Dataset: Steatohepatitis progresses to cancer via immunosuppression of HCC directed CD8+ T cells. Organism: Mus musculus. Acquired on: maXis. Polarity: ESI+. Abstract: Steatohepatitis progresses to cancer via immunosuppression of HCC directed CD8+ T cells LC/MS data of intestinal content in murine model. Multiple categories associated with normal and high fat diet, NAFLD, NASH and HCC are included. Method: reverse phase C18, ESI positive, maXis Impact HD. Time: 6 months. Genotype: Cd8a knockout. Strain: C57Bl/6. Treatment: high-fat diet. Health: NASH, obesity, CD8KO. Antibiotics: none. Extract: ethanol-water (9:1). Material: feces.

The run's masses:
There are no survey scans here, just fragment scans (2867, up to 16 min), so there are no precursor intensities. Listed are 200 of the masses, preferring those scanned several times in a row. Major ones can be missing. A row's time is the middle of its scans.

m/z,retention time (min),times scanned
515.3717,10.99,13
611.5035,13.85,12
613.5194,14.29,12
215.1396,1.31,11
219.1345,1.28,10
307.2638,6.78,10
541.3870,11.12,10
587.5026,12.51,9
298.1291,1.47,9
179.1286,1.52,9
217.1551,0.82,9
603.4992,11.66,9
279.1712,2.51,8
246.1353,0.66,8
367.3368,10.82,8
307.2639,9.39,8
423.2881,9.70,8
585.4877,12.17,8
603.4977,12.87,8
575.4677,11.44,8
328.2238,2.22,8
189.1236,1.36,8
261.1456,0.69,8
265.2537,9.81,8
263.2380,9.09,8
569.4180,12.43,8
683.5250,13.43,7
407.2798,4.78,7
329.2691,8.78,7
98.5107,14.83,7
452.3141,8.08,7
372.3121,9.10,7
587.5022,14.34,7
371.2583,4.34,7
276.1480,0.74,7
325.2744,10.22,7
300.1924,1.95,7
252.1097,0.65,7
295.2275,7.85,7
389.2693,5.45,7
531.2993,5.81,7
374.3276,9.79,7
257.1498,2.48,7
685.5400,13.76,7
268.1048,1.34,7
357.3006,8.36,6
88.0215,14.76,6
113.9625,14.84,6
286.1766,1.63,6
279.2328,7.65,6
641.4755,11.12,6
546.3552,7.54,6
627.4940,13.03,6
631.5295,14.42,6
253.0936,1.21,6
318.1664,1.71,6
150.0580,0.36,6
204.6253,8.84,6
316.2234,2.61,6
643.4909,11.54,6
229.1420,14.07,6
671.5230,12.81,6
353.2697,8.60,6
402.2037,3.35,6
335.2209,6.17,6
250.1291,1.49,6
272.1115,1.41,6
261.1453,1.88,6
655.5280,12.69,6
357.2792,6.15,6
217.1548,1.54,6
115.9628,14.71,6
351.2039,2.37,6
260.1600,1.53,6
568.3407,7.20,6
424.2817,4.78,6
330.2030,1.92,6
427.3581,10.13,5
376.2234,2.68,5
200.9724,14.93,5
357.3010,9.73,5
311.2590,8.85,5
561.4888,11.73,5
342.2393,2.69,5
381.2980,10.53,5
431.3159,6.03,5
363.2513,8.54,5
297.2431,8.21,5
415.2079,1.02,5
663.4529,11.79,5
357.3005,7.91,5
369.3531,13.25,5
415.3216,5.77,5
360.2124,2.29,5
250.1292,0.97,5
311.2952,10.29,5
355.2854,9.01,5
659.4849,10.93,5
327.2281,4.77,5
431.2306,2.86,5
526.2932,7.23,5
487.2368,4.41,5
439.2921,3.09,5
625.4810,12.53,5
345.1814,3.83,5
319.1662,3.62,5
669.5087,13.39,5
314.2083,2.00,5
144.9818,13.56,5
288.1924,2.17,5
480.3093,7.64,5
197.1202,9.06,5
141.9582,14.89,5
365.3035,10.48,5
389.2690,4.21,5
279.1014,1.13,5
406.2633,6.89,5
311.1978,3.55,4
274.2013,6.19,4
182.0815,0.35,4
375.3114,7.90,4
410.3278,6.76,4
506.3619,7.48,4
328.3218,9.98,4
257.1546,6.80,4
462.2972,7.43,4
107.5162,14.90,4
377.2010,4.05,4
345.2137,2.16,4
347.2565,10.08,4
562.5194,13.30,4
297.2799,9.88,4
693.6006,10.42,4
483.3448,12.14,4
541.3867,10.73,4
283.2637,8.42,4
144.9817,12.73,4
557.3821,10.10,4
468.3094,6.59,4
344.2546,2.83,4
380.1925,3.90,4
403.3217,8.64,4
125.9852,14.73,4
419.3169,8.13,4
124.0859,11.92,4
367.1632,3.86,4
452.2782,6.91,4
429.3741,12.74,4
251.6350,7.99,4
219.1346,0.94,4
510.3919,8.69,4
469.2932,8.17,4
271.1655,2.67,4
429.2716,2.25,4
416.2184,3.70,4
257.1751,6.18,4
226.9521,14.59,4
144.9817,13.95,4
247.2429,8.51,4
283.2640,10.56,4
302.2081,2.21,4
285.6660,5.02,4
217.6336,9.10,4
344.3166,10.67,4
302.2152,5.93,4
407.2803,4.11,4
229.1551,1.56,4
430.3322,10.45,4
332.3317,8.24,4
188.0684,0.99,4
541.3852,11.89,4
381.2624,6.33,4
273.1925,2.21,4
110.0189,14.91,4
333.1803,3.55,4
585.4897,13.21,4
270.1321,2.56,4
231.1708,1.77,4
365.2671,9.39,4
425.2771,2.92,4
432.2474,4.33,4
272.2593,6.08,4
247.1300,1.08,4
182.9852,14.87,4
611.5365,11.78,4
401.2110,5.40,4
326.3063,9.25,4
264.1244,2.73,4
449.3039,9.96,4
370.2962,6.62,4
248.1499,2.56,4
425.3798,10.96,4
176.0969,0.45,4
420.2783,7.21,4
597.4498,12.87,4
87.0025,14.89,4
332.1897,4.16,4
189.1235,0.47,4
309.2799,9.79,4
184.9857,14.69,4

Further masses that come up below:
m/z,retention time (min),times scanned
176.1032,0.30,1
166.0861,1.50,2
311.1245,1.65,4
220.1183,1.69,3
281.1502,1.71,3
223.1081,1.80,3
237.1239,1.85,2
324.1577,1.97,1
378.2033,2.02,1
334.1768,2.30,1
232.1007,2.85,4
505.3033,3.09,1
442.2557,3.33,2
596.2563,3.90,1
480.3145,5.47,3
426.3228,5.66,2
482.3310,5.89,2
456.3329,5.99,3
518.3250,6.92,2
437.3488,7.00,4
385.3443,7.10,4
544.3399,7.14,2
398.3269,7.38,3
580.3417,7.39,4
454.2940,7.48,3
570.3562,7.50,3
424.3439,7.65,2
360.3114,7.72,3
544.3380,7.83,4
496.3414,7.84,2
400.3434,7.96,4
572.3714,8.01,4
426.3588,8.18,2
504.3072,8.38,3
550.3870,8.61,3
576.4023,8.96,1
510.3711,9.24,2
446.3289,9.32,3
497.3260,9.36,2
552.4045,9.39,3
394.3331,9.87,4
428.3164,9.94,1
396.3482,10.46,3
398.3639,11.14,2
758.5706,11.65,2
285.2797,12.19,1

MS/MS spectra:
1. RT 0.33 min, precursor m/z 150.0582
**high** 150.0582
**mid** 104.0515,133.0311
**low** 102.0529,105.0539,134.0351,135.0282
Assigned ions: 133.0311 C5H9O2S+, 104.0515 C4H10NS+. Methionine, CSCCC(N)C(=O)O; C5H11NO2S, [M+H]+. No standard was run.
Chance of each structure for C5H11NO2S [M+H]+: 0.91 Methionine, CSCCC(N)C(=O)O | 0.09 other

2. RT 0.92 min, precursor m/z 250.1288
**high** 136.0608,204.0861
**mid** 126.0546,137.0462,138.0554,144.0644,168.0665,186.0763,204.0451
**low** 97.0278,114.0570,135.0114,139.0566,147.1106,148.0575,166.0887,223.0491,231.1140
Peaks explained: 204.0861 C8H14NO5+, 186.0763 C8H12NO4+, 136.0608 C4H10NO4+. [M+H]+ of C10H19NO6; best candidate, uncertain: CCOC1OC(CO)C(O)C(O)C1NC(C)=O. Class: Organooxygen compounds.
Chance of each structure for C10H19NO6 [M+H]+: 0.62 CCOC1OC(CO)C(O)C(O)C1NC(C)=O | 0.04 COC1OC(CO)C(O)C(OC)C1NC(C)=O | 0.34 other

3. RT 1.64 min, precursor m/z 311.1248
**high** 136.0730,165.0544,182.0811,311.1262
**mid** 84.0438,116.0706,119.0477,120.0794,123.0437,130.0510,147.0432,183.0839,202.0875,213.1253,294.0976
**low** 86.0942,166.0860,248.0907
Peaks explained: 182.0811 C9H12NO3+, 165.0544 C9H9O3+, 123.0437 C7H7O2+, 84.0438 C4H6NO+. Tentative: Glutamyltyrosine (C14H18N2O6, [M+H]+), NC(CCC(O)=NC(Cc1ccc(O)cc1)C(=O)O)C(=O)O, or a close isomer.

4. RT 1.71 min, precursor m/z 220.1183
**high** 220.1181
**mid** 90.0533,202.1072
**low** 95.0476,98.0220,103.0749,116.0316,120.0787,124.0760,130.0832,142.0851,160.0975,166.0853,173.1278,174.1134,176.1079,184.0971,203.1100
Fragments: 202.1072 C9H16NO4+, 166.0853 C9H12NO2+, 142.0851 C7H12NO2+, 124.0760 C7H10NO+, 103.0749 C5H11O2+. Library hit: pantothenic acid; C9H17NO5; [M+H]+; CC(C)(CO)C(O)C(=O)NCCC(=O)O.

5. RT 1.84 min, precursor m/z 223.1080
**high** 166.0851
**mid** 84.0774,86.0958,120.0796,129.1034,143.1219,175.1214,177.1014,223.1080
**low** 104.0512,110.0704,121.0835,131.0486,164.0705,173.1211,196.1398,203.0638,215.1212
Peaks explained: 177.1014 C10H13N2O+, 166.0851 C9H12NO2+. [M+H]+ of C11H14N2O3: Glycyl-phenylalanine, NCC(=O)NC(Cc1ccccc1)C(=O)O, or an isomer much like it. Class: Carboxylic acids and derivatives.

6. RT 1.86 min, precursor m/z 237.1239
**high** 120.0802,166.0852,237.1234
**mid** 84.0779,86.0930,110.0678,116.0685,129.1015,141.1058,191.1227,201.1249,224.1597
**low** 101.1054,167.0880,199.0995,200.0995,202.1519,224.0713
Peaks explained: 166.0852 C9H12NO2+, 129.1015 C6H13N2O+, 120.0802 C8H10N+. [M+H]+ of C12H16N2O3; a weak lead is Ala-phe, CC(N)C(=O)NC(Cc1ccccc1)C(=O)O or something close to it. Class: Carboxylic acids and derivatives.
Chance of each structure for C12H16N2O3 [M+H]+: 0.35 Ala-phe, CC(N)C(=O)NC(Cc1ccccc1)C(=O)O | 0.04 beta-Ala-Phe, NCCC(=O)NC(Cc1ccccc1)C(=O)O | 0.61 other

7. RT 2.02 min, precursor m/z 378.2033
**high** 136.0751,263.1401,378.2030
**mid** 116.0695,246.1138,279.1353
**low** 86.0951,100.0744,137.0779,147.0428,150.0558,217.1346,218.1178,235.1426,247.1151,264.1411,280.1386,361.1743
Peaks explained: 218.1178 C13H16NO2+, 136.0751 C8H10NO+, 116.0695 C5H10NO2+. [M+H]+ of C19H27N3O5; a weak lead is Val-Tyr-Pro, CC(C)C(N)C(=O)NC(Cc1ccc(O)cc1)C(=O)N1CCCC1C(=O)O or something close to it.
Chance of each structure for C19H27N3O5 [M+H]+: 0.13 Val-Tyr-Pro, CC(C)C(N)C(=O)NC(Cc1ccc(O)cc1)C(=O)N1CCCC1C(=O)O | 0.11 NCCCCC(=O)NC(Cc1ccc(O)cc1)C(=O)N1CCCC1C(=O)O (in silico) | 0.07 Tyr-Val-Pro, CC(C)C(NC(=O)C(N)Cc1ccc(O)cc1)C(=O)N1CCCC1C(=O)O | 0.69 other

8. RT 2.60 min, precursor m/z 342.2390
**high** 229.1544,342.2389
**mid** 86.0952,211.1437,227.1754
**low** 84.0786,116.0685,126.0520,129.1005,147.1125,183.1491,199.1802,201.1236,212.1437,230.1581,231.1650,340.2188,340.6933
Peaks explained: 229.1544 C11H21N2O3+, 211.1437 C11H19N2O2+, 86.0952 C5H12N+. [M+H]+ of C17H31N3O4: diprotin A, CCC(C)C(N)C(=O)N1CCCC1C(=O)NC(C(=O)O)C(C)CC, or an isomer much like it.
Chance of each structure for C17H31N3O4 [M+H]+: 0.32 diprotin A, CCC(C)C(N)C(=O)N1CCCC1C(=O)NC(C(=O)O)C(C)CC | 0.06 Leu-Pro-Ile, CCC(C)C(NC(=O)C1CCCN1C(=O)C(N)CC(C)C)C(=O)O | 0.04 Ile-Pro-Leu, CCC(C)C(N)C(=O)N1CCCC1C(=O)NC(CC(C)C)C(=O)O | 0.03 Leu-Pro-Leu, CC(C)CC(N)C(=O)N1CCCC1C(=O)NC(CC(C)C)C(=O)O | 0.55 other

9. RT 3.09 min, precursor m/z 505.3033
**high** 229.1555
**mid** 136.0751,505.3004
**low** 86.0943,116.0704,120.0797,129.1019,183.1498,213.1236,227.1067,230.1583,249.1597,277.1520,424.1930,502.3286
Fragments: 277.1520 C15H21N2O3+, 249.1597 C14H21N2O2+, 136.0751 C8H10NO+, 129.1019 C6H13N2O+. [M+H]+ of C26H40N4O6; a weak lead is CCC(C)C(NC(=O)C1CCCN1C(=O)C(NC(=O)C(N)Cc1ccc(O)cc1)C(C)CC)C(=O)O or something close to it.
Chance of each structure for C26H40N4O6 [M+H]+: 0.38 CCC(C)C(NC(=O)C1CCCN1C(=O)C(NC(=O)C(N)Cc1ccc(O)cc1)C(C)CC)C(=O)O | 0.03 CCC(C)C(NC(=O)C1CCCN1C(=O)C(CC(C)C)NC(=O)C(N)Cc1ccc(O)cc1)C(=O)O (in silico) | 0.03 CCC(C)C(NC(=O)C(N)Cc1ccc(O)cc1)C(=O)N1CCCC1C(=O)NC(CC(C)C)C(=O)O (in silico) | 0.56 other

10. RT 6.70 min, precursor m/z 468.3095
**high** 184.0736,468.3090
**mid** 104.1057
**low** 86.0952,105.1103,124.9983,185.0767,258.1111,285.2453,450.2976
Assigned ions: 450.2976 C22H45NO6P+, 124.9983 C2H6O4P+, 104.1057 C5H14NO+. [M+H]+ of LPC 14:0, C22H46NO7P (rule-based lipid annotation). The spectrum gives chain length, not branching or attachment site.

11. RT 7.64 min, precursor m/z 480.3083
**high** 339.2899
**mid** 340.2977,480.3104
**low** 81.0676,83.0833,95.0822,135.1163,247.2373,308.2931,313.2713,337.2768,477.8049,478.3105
Lipid: LPE 18:1 (C23H46NO7P, [M+H]+).

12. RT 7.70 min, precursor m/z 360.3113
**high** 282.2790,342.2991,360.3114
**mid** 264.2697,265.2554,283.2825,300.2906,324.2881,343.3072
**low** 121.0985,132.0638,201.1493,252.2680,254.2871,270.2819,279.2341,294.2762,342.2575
Tentatively the lipid Cer 20:0;O3 (C20H41NO4, [M+H]+). A better scan would help confirm this.

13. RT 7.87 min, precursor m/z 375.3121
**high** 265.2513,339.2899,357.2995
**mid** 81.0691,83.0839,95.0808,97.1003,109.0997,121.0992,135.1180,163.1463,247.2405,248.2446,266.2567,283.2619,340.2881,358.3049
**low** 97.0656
Probably MG 18:0;O, C21H42O5, as [M+H]+.

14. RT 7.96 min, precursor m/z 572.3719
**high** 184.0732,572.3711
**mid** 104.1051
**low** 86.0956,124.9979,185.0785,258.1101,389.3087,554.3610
Assigned ions: 554.3610 C30H53NO6P+, 184.0732 C5H15NO4P+, 86.0956 C5H12N+. lysophosphatidylcholine; LPC 22:4; C30H54NO7P; [M+H]+. The chain is known only by its carbons and double bonds.

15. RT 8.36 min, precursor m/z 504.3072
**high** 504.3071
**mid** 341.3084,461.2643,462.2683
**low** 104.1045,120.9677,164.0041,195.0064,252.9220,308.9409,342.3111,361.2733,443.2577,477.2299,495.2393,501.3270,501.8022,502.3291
Fragment formulas: 461.2643 C21H43NaO7P+, 120.9677 C2H2O4P+. Tentatively the lipid LPE 18:0 (C23H48NO7P, [M+Na]+).

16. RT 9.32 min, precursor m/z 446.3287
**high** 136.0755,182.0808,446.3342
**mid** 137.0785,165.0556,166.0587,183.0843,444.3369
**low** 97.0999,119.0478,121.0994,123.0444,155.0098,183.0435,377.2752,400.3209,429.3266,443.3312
Fragments: 400.3209 C26H42NO2+, 182.0808 C9H12NO3+, 136.0755 C8H10NO+, 123.0444 C7H7O2+, 119.0478 C8H7O+, 97.0999 C7H13+. C27H43NO4, [M+H]+: FA 18:1 amide of tyrosine or an isomer (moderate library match).

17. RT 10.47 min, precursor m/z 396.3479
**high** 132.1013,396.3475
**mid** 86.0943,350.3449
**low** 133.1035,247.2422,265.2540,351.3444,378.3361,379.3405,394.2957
Fragment formulas: 247.2422 C18H31+, 132.1013 C6H14NO2+. FA 18:1 amide of leucine, C24H45NO3, [M+H]+ (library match). Double-bond position and branching are not determined.

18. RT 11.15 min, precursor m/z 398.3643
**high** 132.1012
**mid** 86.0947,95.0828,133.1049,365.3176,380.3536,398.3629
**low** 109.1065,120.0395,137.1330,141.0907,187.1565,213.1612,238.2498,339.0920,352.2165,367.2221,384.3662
Assigned product ions: 141.0907 C8H13O2+, 132.1012 C6H14NO2+. [M+H]+ of C24H47NO3; a weak lead is 4-methyl-2-(octadecanoylamino)pentanoic acid, CCCCCCCCCCCCCCCCCC(=O)NC(CC(C)C)C(=O)O or something close to it.

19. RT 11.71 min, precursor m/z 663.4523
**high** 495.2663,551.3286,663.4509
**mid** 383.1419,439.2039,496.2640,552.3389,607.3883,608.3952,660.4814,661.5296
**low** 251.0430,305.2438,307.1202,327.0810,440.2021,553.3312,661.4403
Assigned ions: 607.3883 C38H56O4P+, 551.3286 C34H48O4P+, 495.2663 C30H40O4P+, 439.2039 C26H32O4P+. [M+H]+ of C42H63O4P, probably Tris(2,4-di-tert-butylphenyl)phosphate, CC(C)(C)c1ccc(OP(=O)(Oc2ccc(C(C)(C)C)cc2C(C)(C)C)Oc2ccc(C(C)(C)C)cc2C(C)(C)C)c(C(C)(C)C)c1.
Chance of each structure for C42H63O4P [M+H]+: 0.80 Tris(2,4-di-tert-butylphenyl)phosphate, CC(C)(C)c1ccc(OP(=O)(Oc2ccc(C(C)(C)C)cc2C(C)(C)C)Oc2ccc(C(C)(C)C)cc2C(C)(C)C)c(C(C)(C)C)c1 | 0.20 other

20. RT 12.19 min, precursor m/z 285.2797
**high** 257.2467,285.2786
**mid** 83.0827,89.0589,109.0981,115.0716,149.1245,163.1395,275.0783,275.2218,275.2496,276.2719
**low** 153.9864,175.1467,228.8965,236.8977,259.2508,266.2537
[M+H]+ of C18H36O2; a weak lead is ethyl hexadecanoate, CCCCCCCCCCCCCCCC(=O)OCC or something close to it.

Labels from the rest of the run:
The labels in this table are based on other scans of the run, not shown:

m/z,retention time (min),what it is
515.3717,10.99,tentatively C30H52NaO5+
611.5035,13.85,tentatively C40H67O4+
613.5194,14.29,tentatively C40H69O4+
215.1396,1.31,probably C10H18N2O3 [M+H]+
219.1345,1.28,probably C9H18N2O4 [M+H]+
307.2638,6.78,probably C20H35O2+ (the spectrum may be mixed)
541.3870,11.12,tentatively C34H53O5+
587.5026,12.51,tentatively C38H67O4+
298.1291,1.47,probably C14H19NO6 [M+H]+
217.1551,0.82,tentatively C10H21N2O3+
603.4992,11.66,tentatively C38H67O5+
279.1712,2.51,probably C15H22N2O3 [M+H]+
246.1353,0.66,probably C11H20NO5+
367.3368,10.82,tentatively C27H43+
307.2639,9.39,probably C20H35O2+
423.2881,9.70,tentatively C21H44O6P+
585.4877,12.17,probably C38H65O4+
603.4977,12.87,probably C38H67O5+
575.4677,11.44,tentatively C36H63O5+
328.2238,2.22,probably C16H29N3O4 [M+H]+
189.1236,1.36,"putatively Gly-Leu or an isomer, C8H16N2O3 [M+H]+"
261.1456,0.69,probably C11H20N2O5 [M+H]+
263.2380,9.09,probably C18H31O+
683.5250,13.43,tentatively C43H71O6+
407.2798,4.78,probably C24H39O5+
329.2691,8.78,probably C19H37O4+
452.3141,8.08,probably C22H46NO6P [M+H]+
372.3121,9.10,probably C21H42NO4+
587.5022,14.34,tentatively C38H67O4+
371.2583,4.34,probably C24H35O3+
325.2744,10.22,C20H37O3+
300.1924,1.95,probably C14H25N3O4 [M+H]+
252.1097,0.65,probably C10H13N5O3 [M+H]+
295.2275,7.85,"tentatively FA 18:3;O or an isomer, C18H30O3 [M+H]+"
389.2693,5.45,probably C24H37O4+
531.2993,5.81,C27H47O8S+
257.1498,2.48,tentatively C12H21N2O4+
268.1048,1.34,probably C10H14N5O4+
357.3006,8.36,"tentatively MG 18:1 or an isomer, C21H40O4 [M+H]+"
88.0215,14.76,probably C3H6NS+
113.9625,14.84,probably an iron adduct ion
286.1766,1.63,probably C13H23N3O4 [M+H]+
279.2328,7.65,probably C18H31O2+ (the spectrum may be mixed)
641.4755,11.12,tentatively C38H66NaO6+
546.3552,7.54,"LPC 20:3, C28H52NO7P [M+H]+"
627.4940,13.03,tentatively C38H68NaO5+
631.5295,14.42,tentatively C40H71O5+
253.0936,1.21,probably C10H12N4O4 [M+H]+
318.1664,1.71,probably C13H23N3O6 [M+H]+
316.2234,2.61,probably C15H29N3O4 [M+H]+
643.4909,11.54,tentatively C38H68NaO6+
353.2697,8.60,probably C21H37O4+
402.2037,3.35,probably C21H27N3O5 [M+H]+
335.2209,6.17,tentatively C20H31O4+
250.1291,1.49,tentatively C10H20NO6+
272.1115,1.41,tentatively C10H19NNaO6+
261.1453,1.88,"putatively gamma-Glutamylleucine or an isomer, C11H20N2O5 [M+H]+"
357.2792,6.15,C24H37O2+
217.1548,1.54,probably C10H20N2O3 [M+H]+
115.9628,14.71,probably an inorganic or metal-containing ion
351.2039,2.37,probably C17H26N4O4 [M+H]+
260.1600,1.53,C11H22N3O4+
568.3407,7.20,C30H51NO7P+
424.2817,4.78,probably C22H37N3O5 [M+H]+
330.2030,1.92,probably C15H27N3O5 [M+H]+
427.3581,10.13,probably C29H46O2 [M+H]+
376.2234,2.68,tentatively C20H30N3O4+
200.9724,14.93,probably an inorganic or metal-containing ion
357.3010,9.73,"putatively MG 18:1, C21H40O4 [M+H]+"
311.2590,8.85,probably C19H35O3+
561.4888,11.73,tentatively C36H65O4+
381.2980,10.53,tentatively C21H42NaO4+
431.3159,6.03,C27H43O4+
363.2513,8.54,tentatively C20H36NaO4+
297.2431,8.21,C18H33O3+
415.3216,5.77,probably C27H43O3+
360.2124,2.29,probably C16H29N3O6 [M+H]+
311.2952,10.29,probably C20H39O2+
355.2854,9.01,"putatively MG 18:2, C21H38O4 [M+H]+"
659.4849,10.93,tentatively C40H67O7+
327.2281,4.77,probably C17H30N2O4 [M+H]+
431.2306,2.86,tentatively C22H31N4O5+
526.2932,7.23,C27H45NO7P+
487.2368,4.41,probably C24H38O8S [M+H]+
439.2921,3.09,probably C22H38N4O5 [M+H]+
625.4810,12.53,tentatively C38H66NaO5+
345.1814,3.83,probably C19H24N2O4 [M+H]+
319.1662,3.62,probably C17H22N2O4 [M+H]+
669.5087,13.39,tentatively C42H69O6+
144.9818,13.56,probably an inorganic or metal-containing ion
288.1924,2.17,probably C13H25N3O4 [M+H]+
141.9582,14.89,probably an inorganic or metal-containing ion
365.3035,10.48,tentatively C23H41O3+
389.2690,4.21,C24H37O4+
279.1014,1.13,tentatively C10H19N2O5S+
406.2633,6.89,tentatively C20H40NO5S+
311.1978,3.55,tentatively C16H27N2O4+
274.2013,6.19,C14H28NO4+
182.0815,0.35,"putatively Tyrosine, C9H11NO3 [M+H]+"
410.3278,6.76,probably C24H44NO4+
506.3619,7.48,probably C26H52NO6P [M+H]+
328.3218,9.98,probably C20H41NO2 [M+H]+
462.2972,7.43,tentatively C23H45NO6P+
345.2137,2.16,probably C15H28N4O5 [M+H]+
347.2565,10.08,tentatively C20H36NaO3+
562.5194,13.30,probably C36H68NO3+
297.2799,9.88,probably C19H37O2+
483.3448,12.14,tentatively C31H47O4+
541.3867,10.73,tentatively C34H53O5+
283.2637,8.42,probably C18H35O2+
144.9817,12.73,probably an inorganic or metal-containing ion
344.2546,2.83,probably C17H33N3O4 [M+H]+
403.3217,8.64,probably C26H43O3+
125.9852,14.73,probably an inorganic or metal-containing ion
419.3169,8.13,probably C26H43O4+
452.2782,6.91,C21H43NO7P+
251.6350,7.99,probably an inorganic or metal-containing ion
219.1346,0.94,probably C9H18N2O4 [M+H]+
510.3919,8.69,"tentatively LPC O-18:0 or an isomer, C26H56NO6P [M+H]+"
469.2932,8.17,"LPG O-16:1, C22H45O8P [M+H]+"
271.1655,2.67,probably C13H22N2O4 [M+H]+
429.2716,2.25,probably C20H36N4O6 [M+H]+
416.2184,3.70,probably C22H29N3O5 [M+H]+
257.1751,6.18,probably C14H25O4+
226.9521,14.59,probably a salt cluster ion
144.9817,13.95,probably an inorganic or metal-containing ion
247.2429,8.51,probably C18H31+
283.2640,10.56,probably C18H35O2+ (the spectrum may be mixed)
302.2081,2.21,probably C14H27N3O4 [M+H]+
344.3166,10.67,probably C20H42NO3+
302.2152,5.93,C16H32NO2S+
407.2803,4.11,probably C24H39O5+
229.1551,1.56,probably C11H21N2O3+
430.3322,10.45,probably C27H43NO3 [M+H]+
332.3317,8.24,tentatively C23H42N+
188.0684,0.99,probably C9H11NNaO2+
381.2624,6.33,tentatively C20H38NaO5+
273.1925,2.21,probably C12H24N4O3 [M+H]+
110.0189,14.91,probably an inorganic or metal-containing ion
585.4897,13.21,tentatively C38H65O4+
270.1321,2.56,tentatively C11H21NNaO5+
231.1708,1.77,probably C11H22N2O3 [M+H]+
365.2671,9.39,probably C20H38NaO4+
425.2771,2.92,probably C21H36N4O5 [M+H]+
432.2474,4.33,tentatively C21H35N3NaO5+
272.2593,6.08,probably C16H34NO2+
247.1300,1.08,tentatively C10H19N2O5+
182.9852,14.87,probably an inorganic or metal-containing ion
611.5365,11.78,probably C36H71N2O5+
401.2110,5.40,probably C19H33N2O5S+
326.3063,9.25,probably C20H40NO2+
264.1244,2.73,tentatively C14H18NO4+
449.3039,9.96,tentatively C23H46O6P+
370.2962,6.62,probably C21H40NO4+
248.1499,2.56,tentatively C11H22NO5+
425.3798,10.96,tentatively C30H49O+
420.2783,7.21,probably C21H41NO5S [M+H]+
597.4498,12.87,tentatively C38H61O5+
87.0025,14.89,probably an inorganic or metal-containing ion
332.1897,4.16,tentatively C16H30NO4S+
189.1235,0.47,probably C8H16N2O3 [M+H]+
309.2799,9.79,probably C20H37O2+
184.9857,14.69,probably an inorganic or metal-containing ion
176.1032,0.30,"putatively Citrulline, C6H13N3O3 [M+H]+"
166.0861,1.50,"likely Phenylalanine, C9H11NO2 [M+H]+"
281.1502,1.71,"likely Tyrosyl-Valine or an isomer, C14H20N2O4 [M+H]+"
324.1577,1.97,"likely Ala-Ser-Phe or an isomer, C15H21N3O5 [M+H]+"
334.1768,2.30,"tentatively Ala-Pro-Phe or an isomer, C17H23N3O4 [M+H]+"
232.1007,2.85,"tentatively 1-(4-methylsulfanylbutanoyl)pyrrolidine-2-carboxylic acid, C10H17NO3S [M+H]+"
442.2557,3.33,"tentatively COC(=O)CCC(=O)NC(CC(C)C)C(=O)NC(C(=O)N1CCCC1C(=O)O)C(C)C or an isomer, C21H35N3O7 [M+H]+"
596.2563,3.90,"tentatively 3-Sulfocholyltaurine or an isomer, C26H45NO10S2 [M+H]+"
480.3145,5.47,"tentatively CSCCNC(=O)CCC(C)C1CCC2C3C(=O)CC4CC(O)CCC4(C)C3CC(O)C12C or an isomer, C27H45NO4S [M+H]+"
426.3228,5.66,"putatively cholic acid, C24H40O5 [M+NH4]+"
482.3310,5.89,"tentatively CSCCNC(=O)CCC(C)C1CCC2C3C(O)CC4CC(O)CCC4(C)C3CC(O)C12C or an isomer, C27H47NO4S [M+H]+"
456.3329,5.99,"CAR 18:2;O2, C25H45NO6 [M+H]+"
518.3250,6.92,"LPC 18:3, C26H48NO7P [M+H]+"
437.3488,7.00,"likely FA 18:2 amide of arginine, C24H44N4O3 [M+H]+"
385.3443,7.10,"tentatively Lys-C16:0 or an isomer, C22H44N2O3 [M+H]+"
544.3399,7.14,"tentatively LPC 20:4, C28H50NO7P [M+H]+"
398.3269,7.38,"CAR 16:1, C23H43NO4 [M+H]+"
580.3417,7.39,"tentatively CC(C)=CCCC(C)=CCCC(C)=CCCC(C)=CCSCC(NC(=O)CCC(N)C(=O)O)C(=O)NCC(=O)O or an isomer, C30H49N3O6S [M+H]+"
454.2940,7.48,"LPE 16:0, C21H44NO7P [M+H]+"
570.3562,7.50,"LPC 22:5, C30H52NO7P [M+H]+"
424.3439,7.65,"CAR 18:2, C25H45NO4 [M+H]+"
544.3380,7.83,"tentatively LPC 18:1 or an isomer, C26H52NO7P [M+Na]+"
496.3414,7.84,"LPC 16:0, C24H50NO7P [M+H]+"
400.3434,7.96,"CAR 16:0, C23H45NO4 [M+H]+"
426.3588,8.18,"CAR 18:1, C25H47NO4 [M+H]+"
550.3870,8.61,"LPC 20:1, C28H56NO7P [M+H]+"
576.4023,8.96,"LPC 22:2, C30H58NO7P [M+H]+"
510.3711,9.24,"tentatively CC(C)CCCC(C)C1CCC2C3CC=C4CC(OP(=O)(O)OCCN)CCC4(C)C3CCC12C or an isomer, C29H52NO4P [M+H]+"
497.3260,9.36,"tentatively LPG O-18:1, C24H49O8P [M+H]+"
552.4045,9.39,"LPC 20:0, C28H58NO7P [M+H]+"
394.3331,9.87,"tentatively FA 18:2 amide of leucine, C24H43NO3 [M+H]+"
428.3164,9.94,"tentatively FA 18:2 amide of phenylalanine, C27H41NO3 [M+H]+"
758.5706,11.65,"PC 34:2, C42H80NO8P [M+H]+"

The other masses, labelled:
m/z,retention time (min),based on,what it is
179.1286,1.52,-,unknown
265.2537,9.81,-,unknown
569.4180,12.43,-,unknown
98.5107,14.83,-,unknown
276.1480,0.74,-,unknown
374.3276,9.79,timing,probably [M+NH4]+ of the molecule that gives 357.3010 (putatively MG 18:1)
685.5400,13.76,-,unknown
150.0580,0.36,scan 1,"Methionine, C5H11NO2S [M+H]+"
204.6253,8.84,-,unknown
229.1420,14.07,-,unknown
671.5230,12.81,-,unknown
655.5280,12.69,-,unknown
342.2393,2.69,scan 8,"diprotin A or an isomer, C17H31N3O4 [M+H]+"
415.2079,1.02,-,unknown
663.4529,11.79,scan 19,"likely Tris(2,4-di-tert-butylphenyl)phosphate, C42H63O4P [M+H]+, usually a lab contaminant"
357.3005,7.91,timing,probably [M+H-H2O]+ of the molecule that gives 375.3114 (likely MG 18:0;O)
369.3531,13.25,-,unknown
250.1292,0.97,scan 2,"tentatively CCOC1OC(CO)C(O)C(O)C1NC(C)=O, C10H19NO6 [M+H]+"
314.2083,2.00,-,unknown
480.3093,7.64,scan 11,"LPE 18:1, C23H46NO7P [M+H]+"
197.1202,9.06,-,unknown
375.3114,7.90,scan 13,"likely MG 18:0;O, C21H42O5 [M+H]+"
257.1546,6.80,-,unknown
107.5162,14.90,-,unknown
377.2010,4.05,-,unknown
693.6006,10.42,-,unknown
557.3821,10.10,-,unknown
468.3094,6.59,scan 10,"LPC 14:0, C22H46NO7P [M+H]+"
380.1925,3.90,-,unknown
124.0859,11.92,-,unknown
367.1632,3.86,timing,probably [M+Na]+ of the molecule that gives 345.1814 (C19H24N2O4)
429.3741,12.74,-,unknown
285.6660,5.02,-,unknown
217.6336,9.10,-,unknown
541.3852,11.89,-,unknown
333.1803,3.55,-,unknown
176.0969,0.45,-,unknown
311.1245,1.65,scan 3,"tentatively Glutamyltyrosine or an isomer, C14H18N2O6 [M+H]+"
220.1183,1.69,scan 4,"putatively pantothenic acid, C9H17NO5 [M+H]+"
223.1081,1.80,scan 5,"Glycyl-phenylalanine or an isomer, C11H14N2O3 [M+H]+"
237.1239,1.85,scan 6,"tentatively Ala-phe or an isomer, C12H16N2O3 [M+H]+"
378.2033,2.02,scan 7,"tentatively Val-Tyr-Pro or an isomer, C19H27N3O5 [M+H]+"
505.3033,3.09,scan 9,"tentatively CCC(C)C(NC(=O)C1CCCN1C(=O)C(NC(=O)C(N)Cc1ccc(O)cc1)C(C)CC)C(=O)O or an isomer, C26H40N4O6 [M+H]+"
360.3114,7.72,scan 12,"tentatively Cer 20:0;O3, C20H41NO4 [M+H]+"
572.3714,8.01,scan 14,"LPC 22:4, C30H54NO7P [M+H]+"
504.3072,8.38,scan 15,"tentatively LPE 18:0, C23H48NO7P [M+Na]+"
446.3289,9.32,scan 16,"tentatively FA 18:1 amide of tyrosine or an isomer, C27H43NO4 [M+H]+"
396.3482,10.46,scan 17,"putatively FA 18:1 amide of leucine, C24H45NO3 [M+H]+"
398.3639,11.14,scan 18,"tentatively 4-methyl-2-(octadecanoylamino)pentanoic acid or an isomer, C24H47NO3 [M+H]+"
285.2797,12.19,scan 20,"tentatively ethyl hexadecanoate or an isomer, C18H36O2 [M+H]+"

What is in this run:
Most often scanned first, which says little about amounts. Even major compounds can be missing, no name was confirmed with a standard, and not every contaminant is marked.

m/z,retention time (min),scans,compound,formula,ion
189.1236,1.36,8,putatively Gly-Leu or an isomer,C8H16N2O3,[M+H]+
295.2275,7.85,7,tentatively FA 18:3;O or an isomer,C18H30O3,[M+H]+
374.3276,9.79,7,putatively MG 18:1,C21H40O4,probably [M+NH4]+
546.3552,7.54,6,LPC 20:3,C28H52NO7P,[M+H]+
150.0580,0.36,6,Methionine,C5H11NO2S,[M+H]+
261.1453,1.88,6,putatively gamma-Glutamylleucine or an isomer,C11H20N2O5,[M+H]+
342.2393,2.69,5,diprotin A or an isomer,C17H31N3O4,[M+H]+
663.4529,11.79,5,"likely Tris(2,4-di-tert-butylphenyl)phosphate, usually a lab contaminant",C42H63O4P,[M+H]+
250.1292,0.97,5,tentatively CCOC1OC(CO)C(O)C(O)C1NC(C)=O,C10H19NO6,[M+H]+
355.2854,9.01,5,putatively MG 18:2,C21H38O4,[M+H]+
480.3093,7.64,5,LPE 18:1,C23H46NO7P,[M+H]+
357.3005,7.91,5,likely MG 18:0;O,C21H42O5,probably [M+H-H2O]+
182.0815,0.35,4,putatively Tyrosine,C9H11NO3,[M+H]+
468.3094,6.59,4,LPC 14:0,C22H46NO7P,[M+H]+
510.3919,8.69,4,tentatively LPC O-18:0 or an isomer,C26H56NO6P,[M+H]+
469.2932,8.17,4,LPG O-16:1,C22H45O8P,[M+H]+
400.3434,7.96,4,CAR 16:0,C23H45NO4,[M+H]+
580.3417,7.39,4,tentatively CC(C)=CCCC(C)=CCCC(C)=CCCC(C)=CCSCC(NC(=O)CCC(N)C(=O)O)C(=O)NCC(=O)O or an isomer,C30H49N3O6S,[M+H]+
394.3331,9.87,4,tentatively FA 18:2 amide of leucine,C24H43NO3,[M+H]+
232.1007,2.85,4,tentatively 1-(4-methylsulfanylbutanoyl)pyrrolidine-2-carboxylic acid,C10H17NO3S,[M+H]+
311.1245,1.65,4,tentatively Glutamyltyrosine or an isomer,C14H18N2O6,[M+H]+
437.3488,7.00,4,likely FA 18:2 amide of arginine,C24H44N4O3,[M+H]+
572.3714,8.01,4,LPC 22:4,C30H54NO7P,[M+H]+
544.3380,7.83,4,tentatively LPC 18:1 or an isomer,C26H52NO7P,[M+Na]+
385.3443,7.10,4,tentatively Lys-C16:0 or an isomer,C22H44N2O3,[M+H]+
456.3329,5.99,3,CAR 18:2;O2,C25H45NO6,[M+H]+
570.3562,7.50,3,LPC 22:5,C30H52NO7P,[M+H]+
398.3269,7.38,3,CAR 16:1,C23H43NO4,[M+H]+
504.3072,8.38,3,tentatively LPE 18:0,C23H48NO7P,[M+Na]+
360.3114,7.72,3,tentatively Cer 20:0;O3,C20H41NO4,[M+H]+
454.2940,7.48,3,LPE 16:0,C21H44NO7P,[M+H]+
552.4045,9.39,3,LPC 20:0,C28H58NO7P,[M+H]+
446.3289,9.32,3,tentatively FA 18:1 amide of tyrosine or an isomer,C27H43NO4,[M+H]+
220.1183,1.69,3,putatively pantothenic acid,C9H17NO5,[M+H]+
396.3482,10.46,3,putatively FA 18:1 amide of leucine,C24H45NO3,[M+H]+
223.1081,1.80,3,Glycyl-phenylalanine or an isomer,C11H14N2O3,[M+H]+
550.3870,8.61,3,LPC 20:1,C28H56NO7P,[M+H]+
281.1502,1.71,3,likely Tyrosyl-Valine or an isomer,C14H20N2O4,[M+H]+
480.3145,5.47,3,tentatively CSCCNC(=O)CCC(C)C1CCC2C3C(=O)CC4CC(O)CCC4(C)C3CC(O)C12C or an isomer,C27H45NO4S,[M+H]+
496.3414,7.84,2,LPC 16:0,C24H50NO7P,[M+H]+
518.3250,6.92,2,LPC 18:3,C26H48NO7P,[M+H]+
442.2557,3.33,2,tentatively COC(=O)CCC(=O)NC(CC(C)C)C(=O)NC(C(=O)N1CCCC1C(=O)O)C(C)C or an isomer,C21H35N3O7,[M+H]+
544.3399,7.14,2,tentatively LPC 20:4,C28H50NO7P,[M+H]+
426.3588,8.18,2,CAR 18:1,C25H47NO4,[M+H]+
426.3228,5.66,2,putatively cholic acid,C24H40O5,[M+NH4]+
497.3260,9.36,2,tentatively LPG O-18:1,C24H49O8P,[M+H]+
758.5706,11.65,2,PC 34:2,C42H80NO8P,[M+H]+
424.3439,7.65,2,CAR 18:2,C25H45NO4,[M+H]+
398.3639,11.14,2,tentatively 4-methyl-2-(octadecanoylamino)pentanoic acid or an isomer,C24H47NO3,[M+H]+
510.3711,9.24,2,tentatively CC(C)CCCC(C)C1CCC2C3CC=C4CC(OP(=O)(O)OCCN)CCC4(C)C3CCC12C or an isomer,C29H52NO4P,[M+H]+
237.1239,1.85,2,tentatively Ala-phe or an isomer,C12H16N2O3,[M+H]+
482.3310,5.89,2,tentatively CSCCNC(=O)CCC(C)C1CCC2C3C(O)CC4CC(O)CCC4(C)C3CC(O)C12C or an isomer,C27H47NO4S,[M+H]+
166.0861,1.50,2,likely Phenylalanine,C9H11NO2,[M+H]+
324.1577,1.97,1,likely Ala-Ser-Phe or an isomer,C15H21N3O5,[M+H]+
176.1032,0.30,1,putatively Citrulline,C6H13N3O3,[M+H]+
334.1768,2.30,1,tentatively Ala-Pro-Phe or an isomer,C17H23N3O4,[M+H]+
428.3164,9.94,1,tentatively FA 18:2 amide of phenylalanine,C27H41NO3,[M+H]+
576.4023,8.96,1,LPC 22:2,C30H58NO7P,[M+H]+
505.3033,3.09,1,tentatively CCC(C)C(NC(=O)C1CCCN1C(=O)C(NC(=O)C(N)Cc1ccc(O)cc1)C(C)CC)C(=O)O or an isomer,C26H40N4O6,[M+H]+
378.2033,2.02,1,tentatively Val-Tyr-Pro or an isomer,C19H27N3O5,[M+H]+
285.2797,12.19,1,tentatively ethyl hexadecanoate or an isomer,C18H36O2,[M+H]+
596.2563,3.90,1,tentatively 3-Sulfocholyltaurine or an isomer,C26H45NO10S2,[M+H]+